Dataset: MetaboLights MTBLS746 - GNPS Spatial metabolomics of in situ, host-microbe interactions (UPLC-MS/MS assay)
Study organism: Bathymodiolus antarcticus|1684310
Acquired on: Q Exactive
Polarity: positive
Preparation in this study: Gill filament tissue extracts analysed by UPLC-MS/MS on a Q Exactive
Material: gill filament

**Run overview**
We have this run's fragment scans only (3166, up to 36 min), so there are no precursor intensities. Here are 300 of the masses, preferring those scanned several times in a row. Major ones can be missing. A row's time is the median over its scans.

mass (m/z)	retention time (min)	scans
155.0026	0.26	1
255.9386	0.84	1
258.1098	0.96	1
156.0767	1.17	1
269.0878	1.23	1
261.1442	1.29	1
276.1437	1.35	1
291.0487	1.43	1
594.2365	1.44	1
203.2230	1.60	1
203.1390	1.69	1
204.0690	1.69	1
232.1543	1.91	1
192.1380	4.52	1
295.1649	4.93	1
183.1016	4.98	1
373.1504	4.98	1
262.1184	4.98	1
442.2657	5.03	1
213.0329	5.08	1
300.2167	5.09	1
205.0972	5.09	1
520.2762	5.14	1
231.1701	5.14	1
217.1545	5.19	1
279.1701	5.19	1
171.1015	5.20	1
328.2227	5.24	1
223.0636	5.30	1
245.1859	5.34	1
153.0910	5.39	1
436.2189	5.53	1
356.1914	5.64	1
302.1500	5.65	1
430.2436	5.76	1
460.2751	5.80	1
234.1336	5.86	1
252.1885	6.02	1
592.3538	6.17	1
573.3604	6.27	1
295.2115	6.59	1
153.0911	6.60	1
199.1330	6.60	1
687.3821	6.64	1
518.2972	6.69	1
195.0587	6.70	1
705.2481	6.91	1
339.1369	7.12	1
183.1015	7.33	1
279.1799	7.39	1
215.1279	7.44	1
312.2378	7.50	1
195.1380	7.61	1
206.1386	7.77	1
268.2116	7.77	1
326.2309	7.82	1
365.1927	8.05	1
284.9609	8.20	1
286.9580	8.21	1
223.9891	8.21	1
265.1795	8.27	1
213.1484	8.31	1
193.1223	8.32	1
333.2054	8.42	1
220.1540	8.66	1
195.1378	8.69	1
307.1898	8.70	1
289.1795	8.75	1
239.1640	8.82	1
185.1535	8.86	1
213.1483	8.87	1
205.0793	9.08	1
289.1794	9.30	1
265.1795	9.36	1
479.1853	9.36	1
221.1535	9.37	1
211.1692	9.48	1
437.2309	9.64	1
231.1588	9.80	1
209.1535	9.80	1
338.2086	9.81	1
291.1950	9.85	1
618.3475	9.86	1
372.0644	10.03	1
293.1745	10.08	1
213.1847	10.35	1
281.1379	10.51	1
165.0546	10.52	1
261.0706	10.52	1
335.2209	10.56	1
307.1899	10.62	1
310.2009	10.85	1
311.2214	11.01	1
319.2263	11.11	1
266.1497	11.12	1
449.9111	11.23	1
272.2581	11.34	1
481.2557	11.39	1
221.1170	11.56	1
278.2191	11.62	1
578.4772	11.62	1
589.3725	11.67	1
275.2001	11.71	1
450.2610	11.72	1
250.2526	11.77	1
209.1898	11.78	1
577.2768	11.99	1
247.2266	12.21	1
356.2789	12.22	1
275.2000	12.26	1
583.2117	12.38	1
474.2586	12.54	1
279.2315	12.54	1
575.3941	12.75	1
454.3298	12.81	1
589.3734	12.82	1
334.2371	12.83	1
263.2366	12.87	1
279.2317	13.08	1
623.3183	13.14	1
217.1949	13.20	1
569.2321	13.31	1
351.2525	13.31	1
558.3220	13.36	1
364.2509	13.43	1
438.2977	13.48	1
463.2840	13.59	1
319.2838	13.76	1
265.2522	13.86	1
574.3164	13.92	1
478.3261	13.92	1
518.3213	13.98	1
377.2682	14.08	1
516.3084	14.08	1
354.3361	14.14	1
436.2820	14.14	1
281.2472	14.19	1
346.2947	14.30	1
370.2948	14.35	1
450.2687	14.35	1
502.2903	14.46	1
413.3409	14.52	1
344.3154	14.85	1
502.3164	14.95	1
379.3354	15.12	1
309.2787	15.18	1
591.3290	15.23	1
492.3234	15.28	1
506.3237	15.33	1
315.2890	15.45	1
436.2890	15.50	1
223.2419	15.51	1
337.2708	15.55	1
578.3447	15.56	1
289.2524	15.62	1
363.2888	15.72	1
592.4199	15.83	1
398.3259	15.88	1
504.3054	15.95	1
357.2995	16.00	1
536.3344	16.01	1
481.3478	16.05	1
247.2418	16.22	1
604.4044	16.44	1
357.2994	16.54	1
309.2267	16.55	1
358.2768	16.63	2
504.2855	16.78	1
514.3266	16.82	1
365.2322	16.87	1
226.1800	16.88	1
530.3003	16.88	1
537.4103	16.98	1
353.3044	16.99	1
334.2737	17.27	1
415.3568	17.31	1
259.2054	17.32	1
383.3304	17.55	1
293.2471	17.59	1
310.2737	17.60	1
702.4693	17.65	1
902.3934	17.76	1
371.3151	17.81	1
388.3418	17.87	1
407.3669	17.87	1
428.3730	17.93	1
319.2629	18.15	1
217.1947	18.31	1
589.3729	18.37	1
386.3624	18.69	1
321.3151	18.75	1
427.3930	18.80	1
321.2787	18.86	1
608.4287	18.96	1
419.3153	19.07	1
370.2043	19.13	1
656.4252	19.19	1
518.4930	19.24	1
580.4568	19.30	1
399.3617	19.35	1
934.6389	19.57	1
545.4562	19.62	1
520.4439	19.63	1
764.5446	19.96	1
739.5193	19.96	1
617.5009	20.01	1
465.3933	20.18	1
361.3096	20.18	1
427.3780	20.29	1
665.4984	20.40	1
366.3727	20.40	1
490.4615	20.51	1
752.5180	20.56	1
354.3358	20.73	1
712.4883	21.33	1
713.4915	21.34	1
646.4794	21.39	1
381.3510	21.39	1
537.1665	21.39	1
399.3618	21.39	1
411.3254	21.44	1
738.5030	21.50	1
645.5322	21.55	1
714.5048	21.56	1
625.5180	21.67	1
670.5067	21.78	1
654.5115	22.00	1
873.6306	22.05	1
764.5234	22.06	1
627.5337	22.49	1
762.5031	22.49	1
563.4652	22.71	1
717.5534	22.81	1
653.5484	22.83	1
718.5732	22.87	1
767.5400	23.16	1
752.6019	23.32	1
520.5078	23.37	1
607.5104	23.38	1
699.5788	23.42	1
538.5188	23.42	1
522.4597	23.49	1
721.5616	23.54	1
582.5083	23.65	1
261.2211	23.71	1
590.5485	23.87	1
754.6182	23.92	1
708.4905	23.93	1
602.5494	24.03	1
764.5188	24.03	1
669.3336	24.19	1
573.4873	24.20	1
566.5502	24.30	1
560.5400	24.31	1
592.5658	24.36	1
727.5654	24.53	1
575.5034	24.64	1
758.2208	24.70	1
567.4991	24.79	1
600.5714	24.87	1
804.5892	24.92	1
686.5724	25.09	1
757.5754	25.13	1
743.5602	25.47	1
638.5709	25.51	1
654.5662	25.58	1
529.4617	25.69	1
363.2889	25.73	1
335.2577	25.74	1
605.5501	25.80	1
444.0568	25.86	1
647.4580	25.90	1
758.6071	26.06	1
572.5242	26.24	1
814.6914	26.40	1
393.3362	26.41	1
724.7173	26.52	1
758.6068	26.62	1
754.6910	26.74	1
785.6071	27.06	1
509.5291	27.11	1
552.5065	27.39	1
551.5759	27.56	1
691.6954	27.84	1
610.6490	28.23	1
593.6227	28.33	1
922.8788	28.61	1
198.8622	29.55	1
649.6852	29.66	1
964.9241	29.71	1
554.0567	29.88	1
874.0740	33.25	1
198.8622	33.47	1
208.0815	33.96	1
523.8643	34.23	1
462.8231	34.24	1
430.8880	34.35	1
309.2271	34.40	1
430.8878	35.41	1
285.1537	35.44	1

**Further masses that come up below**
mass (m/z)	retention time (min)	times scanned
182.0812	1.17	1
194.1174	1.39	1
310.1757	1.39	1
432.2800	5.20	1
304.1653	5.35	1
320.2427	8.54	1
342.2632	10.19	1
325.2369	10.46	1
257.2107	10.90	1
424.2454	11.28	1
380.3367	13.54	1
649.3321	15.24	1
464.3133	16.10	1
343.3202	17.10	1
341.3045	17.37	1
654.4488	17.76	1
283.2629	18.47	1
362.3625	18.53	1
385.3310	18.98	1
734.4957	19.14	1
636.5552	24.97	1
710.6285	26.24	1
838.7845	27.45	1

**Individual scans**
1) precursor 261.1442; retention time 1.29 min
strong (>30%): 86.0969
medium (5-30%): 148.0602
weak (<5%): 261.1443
[M+H]+ of C11H20N2O5; probably Leu-Glu, CC(C)CC(N)C(=O)NC(CCC(=O)O)C(=O)O or a near isomer. Likely class: Carboxylic acids and derivatives.

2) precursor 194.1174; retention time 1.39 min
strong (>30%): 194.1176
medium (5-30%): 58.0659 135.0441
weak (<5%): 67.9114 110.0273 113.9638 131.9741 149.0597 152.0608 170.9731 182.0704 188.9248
Tentatively (4-carboxyphenyl)methyl-trimethylazanium, C[N+](C)(C)Cc1ccc(C(=O)O)cc1 (C11H16NO2, [M]+). A better scan would help confirm this.
Possible structures for C11H16NO2 [M]+ (probability): (4-carboxyphenyl)methyl-trimethylazanium, C[N+](C)(C)Cc1ccc(C(=O)O)cc1: 0.62; (3-carboxyphenyl)methyl-trimethylazanium, C[N+](C)(C)Cc1cccc(C(=O)O)c1: 0.03; something else: 0.35

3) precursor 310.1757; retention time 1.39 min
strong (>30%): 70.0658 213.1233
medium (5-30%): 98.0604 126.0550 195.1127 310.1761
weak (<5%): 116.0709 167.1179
[M+H]+ of C15H23N3O4; probably Pro-Pro-Pro, O=C(O)C1CCCN1C(=O)C1CCCN1C(=O)C1CCCN1 or a near isomer. Likely class: Polypeptides.

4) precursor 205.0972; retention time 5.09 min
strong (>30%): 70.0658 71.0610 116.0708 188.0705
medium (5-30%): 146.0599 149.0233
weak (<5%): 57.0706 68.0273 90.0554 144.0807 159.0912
[M+H]+ of C11H12N2O2; a weak lead is Tryptophan, NC(Cc1c[nH]c2ccccc12)C(=O)O or something close to it.
Possible structures for C11H12N2O2 [M+H]+ (probability): Tryptophan, NC(Cc1c[nH]c2ccccc12)C(=O)O: 0.26; 2-(1H-indol-3-ylmethylamino)acetic acid, O=C(O)CNCc1c[nH]c2ccccc12: 0.04; something else: 0.70

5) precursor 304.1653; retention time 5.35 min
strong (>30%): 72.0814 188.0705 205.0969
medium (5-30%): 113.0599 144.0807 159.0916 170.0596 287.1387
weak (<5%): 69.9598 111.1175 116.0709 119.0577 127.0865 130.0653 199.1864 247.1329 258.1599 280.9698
[M+H]+ of C16H21N3O3; probably Val-trp, CC(C)C(N)C(=O)NC(Cc1c[nH]c2ccccc12)C(=O)O or a near isomer. Likely class: Carboxylic acids and derivatives.

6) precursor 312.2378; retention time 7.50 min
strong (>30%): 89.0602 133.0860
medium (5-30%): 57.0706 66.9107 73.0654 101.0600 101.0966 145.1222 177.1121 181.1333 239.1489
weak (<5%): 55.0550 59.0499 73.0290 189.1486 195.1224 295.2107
Likely 2-[2-[2-[2-(2-butoxyethoxy)ethoxy]ethoxy]ethoxy]ethanol, CCCCOCCOCCOCCOCCOCCO (C14H30O6, [M+NH4]+). Likely class: Organooxygen compounds.
Possible structures for C14H30O6 [M+NH4]+ (probability): 2-[2-[2-[2-(2-butoxyethoxy)ethoxy]ethoxy]ethoxy]ethanol, CCCCOCCOCCOCCOCCOCCO: 0.73; something else: 0.27

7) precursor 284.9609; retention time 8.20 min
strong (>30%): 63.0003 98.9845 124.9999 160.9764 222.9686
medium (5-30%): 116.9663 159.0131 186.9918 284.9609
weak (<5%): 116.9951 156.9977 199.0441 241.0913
Putatively Tris(2-chloroethyl) phosphate (C6H12Cl3O4P, [M+H]+): O=P(OCCCl)(OCCCl)OCCCl. (Organic acids and derivatives / Organic phosphoric acids and derivatives)

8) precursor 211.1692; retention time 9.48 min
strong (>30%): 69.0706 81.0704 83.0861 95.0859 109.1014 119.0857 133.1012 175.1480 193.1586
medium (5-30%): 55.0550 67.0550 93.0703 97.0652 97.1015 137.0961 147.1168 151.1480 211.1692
Probably FA 13:1;O, C13H24O3, as [M+H-H2O]+.

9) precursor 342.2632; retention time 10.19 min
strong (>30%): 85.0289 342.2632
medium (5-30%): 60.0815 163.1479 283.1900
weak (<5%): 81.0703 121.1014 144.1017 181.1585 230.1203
[M+H]+ of CAR 12:1, C19H35NO4 (rule-based lipid annotation).

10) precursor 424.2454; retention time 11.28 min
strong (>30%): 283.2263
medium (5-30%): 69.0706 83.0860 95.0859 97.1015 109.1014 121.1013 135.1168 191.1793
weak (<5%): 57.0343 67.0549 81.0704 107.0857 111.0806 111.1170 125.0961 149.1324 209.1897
Level 3: LPE 14:1 | C19H38NO7P | [M+H]+.

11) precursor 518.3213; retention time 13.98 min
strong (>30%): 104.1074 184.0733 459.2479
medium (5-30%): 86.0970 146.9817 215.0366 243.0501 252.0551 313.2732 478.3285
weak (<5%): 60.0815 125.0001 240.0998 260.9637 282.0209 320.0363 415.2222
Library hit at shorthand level: LPC 16:0 | C24H50NO7P | [M+Na]+. Class: lysophosphatidylcholine.

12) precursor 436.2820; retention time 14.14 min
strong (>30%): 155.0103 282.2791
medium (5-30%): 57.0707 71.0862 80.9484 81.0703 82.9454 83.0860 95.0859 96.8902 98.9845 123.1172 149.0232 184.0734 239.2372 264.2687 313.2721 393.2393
Probably LPE 16:0, C21H44NO7P, as [M+H-H2O]+.

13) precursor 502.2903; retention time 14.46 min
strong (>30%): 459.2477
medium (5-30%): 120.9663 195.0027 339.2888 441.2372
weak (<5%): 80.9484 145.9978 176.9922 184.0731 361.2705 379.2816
[M+Na]+ of LPE 18:1, C23H46NO7P; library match, given at the level the spectrum supports. Class: lysophosphatidylethanolamine.

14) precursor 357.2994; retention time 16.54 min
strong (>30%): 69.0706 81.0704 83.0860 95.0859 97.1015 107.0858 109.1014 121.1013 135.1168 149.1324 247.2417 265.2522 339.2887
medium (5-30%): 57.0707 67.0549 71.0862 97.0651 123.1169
Lipid MG 18:1 (C21H40O4, [M+H]+); chains and positions are not fixed.

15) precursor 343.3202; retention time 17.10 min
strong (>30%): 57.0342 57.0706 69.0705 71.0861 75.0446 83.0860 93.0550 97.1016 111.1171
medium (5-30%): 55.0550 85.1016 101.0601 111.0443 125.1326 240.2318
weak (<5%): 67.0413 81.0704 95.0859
Probably MG O-18:1, C21H42O3, as [M+H]+.

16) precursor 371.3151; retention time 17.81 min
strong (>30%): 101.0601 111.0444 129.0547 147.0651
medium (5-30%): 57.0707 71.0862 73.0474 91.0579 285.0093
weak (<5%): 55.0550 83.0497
Putatively Di(2-ethylhexyl) adipate (C22H42O4, [M+H]+): CCCCC(CC)COC(=O)CCCCC(=O)OCC(CC)CCCC. Belongs to Lipids and lipid-like molecules / Fatty Acyls.

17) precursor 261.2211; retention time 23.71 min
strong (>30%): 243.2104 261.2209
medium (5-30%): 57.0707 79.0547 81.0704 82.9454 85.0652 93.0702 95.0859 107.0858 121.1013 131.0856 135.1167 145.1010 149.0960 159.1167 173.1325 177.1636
A weak lead: FA 18:3, C18H30O2, [M+H-H2O]+.

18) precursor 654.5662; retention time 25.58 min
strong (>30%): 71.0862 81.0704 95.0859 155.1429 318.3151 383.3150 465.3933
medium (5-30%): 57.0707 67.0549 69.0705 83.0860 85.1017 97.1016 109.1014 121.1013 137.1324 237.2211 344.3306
Level 3: TG 36:1 | C39H72O6 | [M+NH4]+.

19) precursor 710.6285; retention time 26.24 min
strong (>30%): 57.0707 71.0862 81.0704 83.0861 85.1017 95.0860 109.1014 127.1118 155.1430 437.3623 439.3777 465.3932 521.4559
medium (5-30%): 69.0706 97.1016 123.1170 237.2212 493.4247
triacylglycerol; TG 40:1; C43H80O6; [M+NH4]+.

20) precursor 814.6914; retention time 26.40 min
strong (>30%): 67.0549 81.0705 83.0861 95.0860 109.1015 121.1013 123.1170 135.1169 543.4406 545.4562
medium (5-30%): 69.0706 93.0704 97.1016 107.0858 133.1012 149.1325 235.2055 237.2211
Level 3: TG 48:5 | C51H88O6 | [M+NH4]+.

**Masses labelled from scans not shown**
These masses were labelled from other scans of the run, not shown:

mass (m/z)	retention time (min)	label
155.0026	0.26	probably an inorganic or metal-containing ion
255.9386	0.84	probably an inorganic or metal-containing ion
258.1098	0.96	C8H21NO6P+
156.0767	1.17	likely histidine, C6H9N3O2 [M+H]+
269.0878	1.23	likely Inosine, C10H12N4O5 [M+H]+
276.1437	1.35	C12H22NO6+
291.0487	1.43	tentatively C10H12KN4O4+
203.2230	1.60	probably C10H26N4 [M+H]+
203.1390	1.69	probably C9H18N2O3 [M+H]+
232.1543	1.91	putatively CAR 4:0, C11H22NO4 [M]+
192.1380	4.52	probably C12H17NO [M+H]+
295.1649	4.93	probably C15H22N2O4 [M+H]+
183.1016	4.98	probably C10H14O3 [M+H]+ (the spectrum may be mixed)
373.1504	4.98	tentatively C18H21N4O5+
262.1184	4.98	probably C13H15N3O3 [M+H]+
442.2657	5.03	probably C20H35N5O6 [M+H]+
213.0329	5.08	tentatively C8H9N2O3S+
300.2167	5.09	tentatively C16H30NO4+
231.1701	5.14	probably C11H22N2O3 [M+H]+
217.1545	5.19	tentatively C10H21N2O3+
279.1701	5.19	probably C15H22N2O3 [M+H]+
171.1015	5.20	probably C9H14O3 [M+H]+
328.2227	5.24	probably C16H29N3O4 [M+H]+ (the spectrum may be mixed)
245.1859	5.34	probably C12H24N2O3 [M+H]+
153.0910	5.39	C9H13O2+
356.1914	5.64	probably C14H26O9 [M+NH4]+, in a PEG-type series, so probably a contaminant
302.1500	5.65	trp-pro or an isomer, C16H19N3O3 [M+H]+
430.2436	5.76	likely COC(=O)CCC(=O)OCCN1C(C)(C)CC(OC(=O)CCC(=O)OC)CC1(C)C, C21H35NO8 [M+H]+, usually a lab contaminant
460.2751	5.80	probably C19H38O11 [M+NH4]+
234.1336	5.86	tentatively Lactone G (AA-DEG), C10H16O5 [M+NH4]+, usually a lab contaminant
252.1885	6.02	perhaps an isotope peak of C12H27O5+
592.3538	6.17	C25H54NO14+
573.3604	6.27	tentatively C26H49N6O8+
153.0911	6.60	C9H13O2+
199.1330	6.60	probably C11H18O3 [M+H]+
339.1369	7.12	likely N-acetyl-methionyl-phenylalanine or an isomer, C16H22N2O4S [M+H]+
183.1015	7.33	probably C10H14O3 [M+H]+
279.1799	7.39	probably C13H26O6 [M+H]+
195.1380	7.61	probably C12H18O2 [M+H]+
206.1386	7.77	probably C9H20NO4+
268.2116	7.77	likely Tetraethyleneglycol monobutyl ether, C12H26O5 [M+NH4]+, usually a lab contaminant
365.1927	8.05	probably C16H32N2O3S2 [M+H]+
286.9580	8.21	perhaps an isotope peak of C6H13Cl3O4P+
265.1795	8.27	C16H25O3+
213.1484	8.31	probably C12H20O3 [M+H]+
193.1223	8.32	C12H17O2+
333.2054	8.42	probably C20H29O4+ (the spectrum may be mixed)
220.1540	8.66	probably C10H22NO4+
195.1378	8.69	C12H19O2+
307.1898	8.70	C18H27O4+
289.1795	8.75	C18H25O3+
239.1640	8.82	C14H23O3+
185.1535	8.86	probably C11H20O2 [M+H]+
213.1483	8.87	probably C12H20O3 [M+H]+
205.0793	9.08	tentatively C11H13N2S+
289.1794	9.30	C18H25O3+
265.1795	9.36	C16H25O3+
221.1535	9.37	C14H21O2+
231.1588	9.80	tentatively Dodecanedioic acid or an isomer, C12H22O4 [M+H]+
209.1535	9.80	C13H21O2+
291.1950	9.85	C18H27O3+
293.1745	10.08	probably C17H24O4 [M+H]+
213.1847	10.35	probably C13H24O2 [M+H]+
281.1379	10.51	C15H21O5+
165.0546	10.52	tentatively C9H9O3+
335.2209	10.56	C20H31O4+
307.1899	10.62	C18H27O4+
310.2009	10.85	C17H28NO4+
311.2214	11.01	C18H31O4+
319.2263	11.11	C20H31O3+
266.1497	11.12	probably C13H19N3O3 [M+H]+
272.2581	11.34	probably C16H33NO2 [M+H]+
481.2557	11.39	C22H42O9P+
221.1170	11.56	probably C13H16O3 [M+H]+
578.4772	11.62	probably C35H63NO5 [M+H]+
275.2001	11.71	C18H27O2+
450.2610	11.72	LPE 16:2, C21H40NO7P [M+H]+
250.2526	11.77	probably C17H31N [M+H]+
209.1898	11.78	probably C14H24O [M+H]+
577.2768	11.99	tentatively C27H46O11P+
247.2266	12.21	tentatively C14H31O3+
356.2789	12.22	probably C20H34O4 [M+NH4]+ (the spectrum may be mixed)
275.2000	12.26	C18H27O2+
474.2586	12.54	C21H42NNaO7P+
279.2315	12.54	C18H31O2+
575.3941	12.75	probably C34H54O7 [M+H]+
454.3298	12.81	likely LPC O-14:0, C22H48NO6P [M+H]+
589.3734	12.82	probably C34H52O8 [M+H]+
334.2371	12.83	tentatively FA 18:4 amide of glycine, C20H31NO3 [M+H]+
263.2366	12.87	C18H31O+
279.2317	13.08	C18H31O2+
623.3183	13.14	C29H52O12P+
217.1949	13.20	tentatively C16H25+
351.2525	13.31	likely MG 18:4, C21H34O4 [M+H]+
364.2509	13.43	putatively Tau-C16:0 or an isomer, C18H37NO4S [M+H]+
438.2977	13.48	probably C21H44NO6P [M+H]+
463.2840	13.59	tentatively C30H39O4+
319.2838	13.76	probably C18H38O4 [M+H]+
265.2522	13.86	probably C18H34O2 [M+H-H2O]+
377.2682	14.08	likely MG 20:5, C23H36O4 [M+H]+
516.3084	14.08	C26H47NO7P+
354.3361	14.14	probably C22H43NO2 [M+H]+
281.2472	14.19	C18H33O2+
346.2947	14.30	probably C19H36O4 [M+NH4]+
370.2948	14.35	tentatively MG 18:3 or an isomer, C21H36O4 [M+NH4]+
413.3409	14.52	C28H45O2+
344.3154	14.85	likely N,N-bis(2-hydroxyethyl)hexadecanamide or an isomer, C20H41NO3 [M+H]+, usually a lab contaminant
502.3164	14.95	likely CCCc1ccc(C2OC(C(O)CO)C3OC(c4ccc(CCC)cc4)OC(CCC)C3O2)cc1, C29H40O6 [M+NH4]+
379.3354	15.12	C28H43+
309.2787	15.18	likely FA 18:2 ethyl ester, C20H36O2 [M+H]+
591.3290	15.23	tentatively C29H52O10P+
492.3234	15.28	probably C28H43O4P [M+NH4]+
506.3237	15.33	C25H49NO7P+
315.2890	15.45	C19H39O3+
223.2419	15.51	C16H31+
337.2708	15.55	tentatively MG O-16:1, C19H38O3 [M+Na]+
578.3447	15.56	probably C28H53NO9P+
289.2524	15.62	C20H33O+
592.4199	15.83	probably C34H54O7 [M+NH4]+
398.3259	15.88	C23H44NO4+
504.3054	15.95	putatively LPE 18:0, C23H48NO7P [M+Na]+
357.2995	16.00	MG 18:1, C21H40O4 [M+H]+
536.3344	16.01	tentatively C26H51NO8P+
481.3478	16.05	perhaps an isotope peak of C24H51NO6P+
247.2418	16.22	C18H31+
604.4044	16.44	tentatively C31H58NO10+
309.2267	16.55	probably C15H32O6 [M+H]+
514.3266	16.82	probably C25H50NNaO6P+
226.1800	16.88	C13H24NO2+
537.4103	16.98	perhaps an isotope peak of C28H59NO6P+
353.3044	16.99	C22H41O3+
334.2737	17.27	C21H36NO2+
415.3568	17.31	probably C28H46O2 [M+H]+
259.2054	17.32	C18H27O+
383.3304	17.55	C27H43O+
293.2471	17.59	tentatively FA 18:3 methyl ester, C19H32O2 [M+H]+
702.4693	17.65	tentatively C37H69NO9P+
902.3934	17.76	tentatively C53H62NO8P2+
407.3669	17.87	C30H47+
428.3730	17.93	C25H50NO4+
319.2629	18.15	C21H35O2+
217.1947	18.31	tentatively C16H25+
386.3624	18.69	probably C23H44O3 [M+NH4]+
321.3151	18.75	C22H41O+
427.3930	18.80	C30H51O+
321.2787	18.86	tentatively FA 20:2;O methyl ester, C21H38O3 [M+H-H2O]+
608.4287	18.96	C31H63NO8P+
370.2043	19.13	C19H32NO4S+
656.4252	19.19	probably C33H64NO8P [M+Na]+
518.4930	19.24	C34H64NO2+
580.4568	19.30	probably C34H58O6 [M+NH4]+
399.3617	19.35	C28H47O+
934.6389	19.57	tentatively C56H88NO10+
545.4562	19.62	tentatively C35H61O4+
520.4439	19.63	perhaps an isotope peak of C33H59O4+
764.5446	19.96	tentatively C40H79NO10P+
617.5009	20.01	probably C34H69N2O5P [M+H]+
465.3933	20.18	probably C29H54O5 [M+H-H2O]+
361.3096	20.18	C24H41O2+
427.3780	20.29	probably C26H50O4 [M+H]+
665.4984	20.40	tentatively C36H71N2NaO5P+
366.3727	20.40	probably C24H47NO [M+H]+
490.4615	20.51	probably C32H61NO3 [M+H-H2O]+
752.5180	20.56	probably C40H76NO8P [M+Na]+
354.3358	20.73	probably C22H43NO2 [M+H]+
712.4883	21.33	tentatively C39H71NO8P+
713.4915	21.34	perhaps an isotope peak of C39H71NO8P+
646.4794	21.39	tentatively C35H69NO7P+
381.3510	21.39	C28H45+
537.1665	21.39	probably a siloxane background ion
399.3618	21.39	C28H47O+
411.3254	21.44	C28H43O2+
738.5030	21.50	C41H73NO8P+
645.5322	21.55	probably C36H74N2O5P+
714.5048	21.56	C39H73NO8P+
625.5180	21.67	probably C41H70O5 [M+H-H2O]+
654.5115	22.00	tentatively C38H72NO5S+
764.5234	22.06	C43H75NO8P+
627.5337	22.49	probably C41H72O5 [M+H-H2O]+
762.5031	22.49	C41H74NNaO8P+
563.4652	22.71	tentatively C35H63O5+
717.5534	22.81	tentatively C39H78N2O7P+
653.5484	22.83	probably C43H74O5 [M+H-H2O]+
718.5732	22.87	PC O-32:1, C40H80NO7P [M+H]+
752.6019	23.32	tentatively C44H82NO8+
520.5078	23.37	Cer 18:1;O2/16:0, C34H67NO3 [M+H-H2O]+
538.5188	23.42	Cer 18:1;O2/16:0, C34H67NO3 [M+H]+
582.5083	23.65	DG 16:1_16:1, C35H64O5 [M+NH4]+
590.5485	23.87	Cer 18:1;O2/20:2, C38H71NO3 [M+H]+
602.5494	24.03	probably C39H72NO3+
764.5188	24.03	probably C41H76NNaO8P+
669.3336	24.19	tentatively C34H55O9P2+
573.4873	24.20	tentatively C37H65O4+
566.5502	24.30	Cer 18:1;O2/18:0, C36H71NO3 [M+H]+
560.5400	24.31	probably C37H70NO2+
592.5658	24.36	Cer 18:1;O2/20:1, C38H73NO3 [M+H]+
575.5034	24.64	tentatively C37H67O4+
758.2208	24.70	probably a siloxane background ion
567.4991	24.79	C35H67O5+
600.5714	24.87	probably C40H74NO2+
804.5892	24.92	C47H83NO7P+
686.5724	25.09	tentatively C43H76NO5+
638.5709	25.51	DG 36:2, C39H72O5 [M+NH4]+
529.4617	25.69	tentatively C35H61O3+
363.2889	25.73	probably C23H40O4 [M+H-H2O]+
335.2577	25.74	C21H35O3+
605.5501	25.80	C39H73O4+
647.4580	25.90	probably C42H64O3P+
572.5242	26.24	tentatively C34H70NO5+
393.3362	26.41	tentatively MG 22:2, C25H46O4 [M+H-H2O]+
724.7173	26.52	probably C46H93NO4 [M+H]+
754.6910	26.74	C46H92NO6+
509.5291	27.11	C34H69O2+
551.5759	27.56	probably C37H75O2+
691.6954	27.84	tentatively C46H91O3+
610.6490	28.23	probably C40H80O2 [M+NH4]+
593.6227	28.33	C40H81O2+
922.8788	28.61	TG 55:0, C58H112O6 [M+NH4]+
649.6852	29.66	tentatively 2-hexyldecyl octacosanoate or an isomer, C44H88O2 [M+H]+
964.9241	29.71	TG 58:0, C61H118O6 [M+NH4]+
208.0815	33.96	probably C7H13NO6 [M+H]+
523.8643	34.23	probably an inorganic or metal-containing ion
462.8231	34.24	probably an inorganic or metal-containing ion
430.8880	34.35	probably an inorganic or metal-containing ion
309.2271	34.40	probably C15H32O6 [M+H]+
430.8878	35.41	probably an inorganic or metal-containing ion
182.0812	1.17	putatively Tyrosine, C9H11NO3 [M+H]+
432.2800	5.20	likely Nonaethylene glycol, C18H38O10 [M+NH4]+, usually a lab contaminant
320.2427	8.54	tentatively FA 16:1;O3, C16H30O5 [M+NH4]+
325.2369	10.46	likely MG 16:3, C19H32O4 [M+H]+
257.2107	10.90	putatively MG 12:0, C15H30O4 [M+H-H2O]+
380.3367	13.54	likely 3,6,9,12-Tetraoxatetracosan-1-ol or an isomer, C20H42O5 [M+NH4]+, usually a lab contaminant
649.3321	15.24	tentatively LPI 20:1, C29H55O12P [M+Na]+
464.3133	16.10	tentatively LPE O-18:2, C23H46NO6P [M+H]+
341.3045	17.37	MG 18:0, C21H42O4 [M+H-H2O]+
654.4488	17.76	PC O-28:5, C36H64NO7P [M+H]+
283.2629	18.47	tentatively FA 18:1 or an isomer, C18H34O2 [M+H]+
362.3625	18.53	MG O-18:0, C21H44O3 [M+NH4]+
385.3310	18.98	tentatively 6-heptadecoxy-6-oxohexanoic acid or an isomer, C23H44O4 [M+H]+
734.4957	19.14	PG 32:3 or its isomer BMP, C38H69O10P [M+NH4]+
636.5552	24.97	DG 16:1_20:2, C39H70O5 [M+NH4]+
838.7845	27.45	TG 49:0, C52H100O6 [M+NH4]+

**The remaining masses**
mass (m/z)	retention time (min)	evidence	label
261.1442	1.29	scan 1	likely Leu-Glu or an isomer, C11H20N2O5 [M+H]+
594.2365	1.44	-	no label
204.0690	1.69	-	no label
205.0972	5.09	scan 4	tentatively Tryptophan or an isomer, C11H12N2O2 [M+H]+
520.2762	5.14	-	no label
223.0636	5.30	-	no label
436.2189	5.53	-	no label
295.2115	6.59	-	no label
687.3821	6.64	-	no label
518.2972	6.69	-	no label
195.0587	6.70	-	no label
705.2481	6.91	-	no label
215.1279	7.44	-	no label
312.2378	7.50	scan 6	likely 2-[2-[2-[2-(2-butoxyethoxy)ethoxy]ethoxy]ethoxy]ethanol, C14H30O6 [M+NH4]+, usually a lab contaminant
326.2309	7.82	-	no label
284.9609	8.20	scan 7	putatively Tris(2-chloroethyl) phosphate, C6H12Cl3O4P [M+H]+, usually a lab contaminant
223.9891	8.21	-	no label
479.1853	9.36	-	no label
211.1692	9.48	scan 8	likely FA 13:1;O, C13H24O3 [M+H-H2O]+
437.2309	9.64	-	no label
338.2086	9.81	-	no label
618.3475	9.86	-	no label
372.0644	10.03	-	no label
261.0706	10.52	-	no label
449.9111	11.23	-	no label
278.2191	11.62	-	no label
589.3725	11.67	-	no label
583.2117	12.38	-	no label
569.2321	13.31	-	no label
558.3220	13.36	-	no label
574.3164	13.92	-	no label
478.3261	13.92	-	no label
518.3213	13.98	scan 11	putatively LPC 16:0, C24H50NO7P [M+Na]+
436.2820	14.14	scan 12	likely LPE 16:0, C21H44NO7P [M+H-H2O]+
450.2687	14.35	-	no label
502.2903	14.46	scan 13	putatively LPE 18:1, C23H46NO7P [M+Na]+
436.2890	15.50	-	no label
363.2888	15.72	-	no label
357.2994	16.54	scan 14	MG 18:1, C21H40O4 [M+H]+
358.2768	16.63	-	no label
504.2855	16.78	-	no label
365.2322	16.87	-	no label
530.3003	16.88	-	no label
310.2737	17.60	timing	probably [M+NH4]+ of the molecule that gives 293.2471 (tentatively FA 18:3 methyl ester)
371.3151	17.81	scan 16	putatively Di(2-ethylhexyl) adipate, C22H42O4 [M+H]+, usually a lab contaminant
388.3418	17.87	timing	probably [M+NH4]+ of the molecule that gives 371.3151 (putatively Di(2-ethylhexyl) adipate), usually a lab contaminant
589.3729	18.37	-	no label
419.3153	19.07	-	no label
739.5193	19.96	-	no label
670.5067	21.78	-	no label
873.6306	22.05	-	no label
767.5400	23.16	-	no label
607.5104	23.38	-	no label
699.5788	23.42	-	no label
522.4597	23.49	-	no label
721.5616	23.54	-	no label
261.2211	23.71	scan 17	tentatively FA 18:3, C18H30O2 [M+H-H2O]+
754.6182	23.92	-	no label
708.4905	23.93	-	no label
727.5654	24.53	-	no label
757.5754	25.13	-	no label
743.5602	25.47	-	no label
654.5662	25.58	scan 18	TG 36:1, C39H72O6 [M+NH4]+
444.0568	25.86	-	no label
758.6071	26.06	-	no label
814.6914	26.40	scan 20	TG 48:5, C51H88O6 [M+NH4]+
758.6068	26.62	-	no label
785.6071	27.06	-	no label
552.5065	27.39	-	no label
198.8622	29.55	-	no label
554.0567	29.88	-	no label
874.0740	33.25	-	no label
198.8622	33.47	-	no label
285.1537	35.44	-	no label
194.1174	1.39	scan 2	tentatively (4-carboxyphenyl)methyl-trimethylazanium, C11H16NO2 [M]+, usually a lab contaminant
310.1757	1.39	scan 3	likely Pro-Pro-Pro or an isomer, C15H23N3O4 [M+H]+
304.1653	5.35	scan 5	likely Val-trp or an isomer, C16H21N3O3 [M+H]+
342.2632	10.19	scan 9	CAR 12:1, C19H35NO4 [M+H]+
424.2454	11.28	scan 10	LPE 14:1, C19H38NO7P [M+H]+
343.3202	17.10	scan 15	likely MG O-18:1, C21H42O3 [M+H]+
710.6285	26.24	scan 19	TG 40:1, C43H80O6 [M+NH4]+

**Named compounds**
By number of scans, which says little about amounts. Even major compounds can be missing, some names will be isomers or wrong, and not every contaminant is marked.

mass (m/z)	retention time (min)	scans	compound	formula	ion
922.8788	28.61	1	TG 55:0	C58H112O6	[M+NH4]+
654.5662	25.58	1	TG 36:1	C39H72O6	[M+NH4]+
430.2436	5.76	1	likely COC(=O)CCC(=O)OCCN1C(C)(C)CC(OC(=O)CCC(=O)OC)CC1(C)C, usually a lab contaminant	C21H35NO8	[M+H]+
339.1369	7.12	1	likely N-acetyl-methionyl-phenylalanine or an isomer	C16H22N2O4S	[M+H]+
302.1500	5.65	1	trp-pro or an isomer	C16H19N3O3	[M+H]+
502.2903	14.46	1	putatively LPE 18:1	C23H46NO7P	[M+Na]+
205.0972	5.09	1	tentatively Tryptophan or an isomer	C11H12N2O2	[M+H]+
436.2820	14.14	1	likely LPE 16:0	C21H44NO7P	[M+H-H2O]+
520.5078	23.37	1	Cer 18:1;O2/16:0	C34H67NO3	[M+H-H2O]+
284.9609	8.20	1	putatively Tris(2-chloroethyl) phosphate, usually a lab contaminant	C6H12Cl3O4P	[M+H]+
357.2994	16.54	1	MG 18:1	C21H40O4	[M+H]+
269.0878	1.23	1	likely Inosine	C10H12N4O5	[M+H]+
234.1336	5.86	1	tentatively Lactone G (AA-DEG), usually a lab contaminant	C10H16O5	[M+NH4]+
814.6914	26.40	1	TG 48:5	C51H88O6	[M+NH4]+
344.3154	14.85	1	likely N,N-bis(2-hydroxyethyl)hexadecanamide or an isomer, usually a lab contaminant	C20H41NO3	[M+H]+
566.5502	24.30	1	Cer 18:1;O2/18:0	C36H71NO3	[M+H]+
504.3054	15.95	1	putatively LPE 18:0	C23H48NO7P	[M+Na]+
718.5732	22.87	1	PC O-32:1	C40H80NO7P	[M+H]+
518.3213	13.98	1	putatively LPC 16:0	C24H50NO7P	[M+Na]+
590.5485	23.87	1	Cer 18:1;O2/20:2	C38H71NO3	[M+H]+
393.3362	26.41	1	tentatively MG 22:2	C25H46O4	[M+H-H2O]+
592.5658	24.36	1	Cer 18:1;O2/20:1	C38H73NO3	[M+H]+
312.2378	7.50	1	likely 2-[2-[2-[2-(2-butoxyethoxy)ethoxy]ethoxy]ethoxy]ethanol, usually a lab contaminant	C14H30O6	[M+NH4]+
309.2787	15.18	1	likely FA 18:2 ethyl ester	C20H36O2	[M+H]+
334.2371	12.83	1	tentatively FA 18:4 amide of glycine	C20H31NO3	[M+H]+
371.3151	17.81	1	putatively Di(2-ethylhexyl) adipate, usually a lab contaminant	C22H42O4	[M+H]+
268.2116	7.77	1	likely Tetraethyleneglycol monobutyl ether, usually a lab contaminant	C12H26O5	[M+NH4]+
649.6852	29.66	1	tentatively 2-hexyldecyl octacosanoate or an isomer	C44H88O2	[M+H]+
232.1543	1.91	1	putatively CAR 4:0	C11H22NO4	[M]+
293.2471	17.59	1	tentatively FA 18:3 methyl ester	C19H32O2	[M+H]+
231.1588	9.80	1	tentatively Dodecanedioic acid or an isomer	C12H22O4	[M+H]+
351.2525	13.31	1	likely MG 18:4	C21H34O4	[M+H]+
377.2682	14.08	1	likely MG 20:5	C23H36O4	[M+H]+
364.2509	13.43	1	putatively Tau-C16:0 or an isomer	C18H37NO4S	[M+H]+
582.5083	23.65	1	DG 16:1_16:1	C35H64O5	[M+NH4]+
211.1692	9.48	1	likely FA 13:1;O	C13H24O3	[M+H-H2O]+
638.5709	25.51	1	DG 36:2	C39H72O5	[M+NH4]+
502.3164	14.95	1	likely CCCc1ccc(C2OC(C(O)CO)C3OC(c4ccc(CCC)cc4)OC(CCC)C3O2)cc1	C29H40O6	[M+NH4]+
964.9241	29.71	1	TG 58:0	C61H118O6	[M+NH4]+
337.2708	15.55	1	tentatively MG O-16:1	C19H38O3	[M+Na]+
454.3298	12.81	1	likely LPC O-14:0	C22H48NO6P	[M+H]+
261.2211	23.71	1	tentatively FA 18:3	C18H30O2	[M+H-H2O]+
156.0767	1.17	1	likely histidine	C6H9N3O2	[M+H]+
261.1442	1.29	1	likely Leu-Glu or an isomer	C11H20N2O5	[M+H]+
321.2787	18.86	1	tentatively FA 20:2;O methyl ester	C21H38O3	[M+H-H2O]+
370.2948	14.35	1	tentatively MG 18:3 or an isomer	C21H36O4	[M+NH4]+
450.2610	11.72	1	LPE 16:2	C21H40NO7P	[M+H]+
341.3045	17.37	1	MG 18:0	C21H42O4	[M+H-H2O]+
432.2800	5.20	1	likely Nonaethylene glycol, usually a lab contaminant	C18H38O10	[M+NH4]+
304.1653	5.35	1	likely Val-trp or an isomer	C16H21N3O3	[M+H]+
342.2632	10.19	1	CAR 12:1	C19H35NO4	[M+H]+
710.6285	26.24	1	TG 40:1	C43H80O6	[M+NH4]+
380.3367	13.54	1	likely 3,6,9,12-Tetraoxatetracosan-1-ol or an isomer, usually a lab contaminant	C20H42O5	[M+NH4]+
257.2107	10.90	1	putatively MG 12:0	C15H30O4	[M+H-H2O]+
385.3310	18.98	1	tentatively 6-heptadecoxy-6-oxohexanoic acid or an isomer	C23H44O4	[M+H]+
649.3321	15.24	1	tentatively LPI 20:1	C29H55O12P	[M+Na]+
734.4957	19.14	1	PG 32:3 or its isomer BMP	C38H69O10P	[M+NH4]+
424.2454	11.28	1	LPE 14:1	C19H38NO7P	[M+H]+
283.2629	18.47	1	tentatively FA 18:1 or an isomer	C18H34O2	[M+H]+
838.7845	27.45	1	TG 49:0	C52H100O6	[M+NH4]+
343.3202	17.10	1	likely MG O-18:1	C21H42O3	[M+H]+
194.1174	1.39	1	tentatively (4-carboxyphenyl)methyl-trimethylazanium, usually a lab contaminant	C11H16NO2	[M]+
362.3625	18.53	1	MG O-18:0	C21H44O3	[M+NH4]+
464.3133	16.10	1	tentatively LPE O-18:2	C23H46NO6P	[M+H]+
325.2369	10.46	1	likely MG 16:3	C19H32O4	[M+H]+
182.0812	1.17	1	putatively Tyrosine	C9H11NO3	[M+H]+
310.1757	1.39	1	likely Pro-Pro-Pro or an isomer	C15H23N3O4	[M+H]+
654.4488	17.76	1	PC O-28:5	C36H64NO7P	[M+H]+
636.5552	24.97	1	DG 16:1_20:2	C39H70O5	[M+NH4]+
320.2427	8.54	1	tentatively FA 16:1;O3	C16H30O5	[M+NH4]+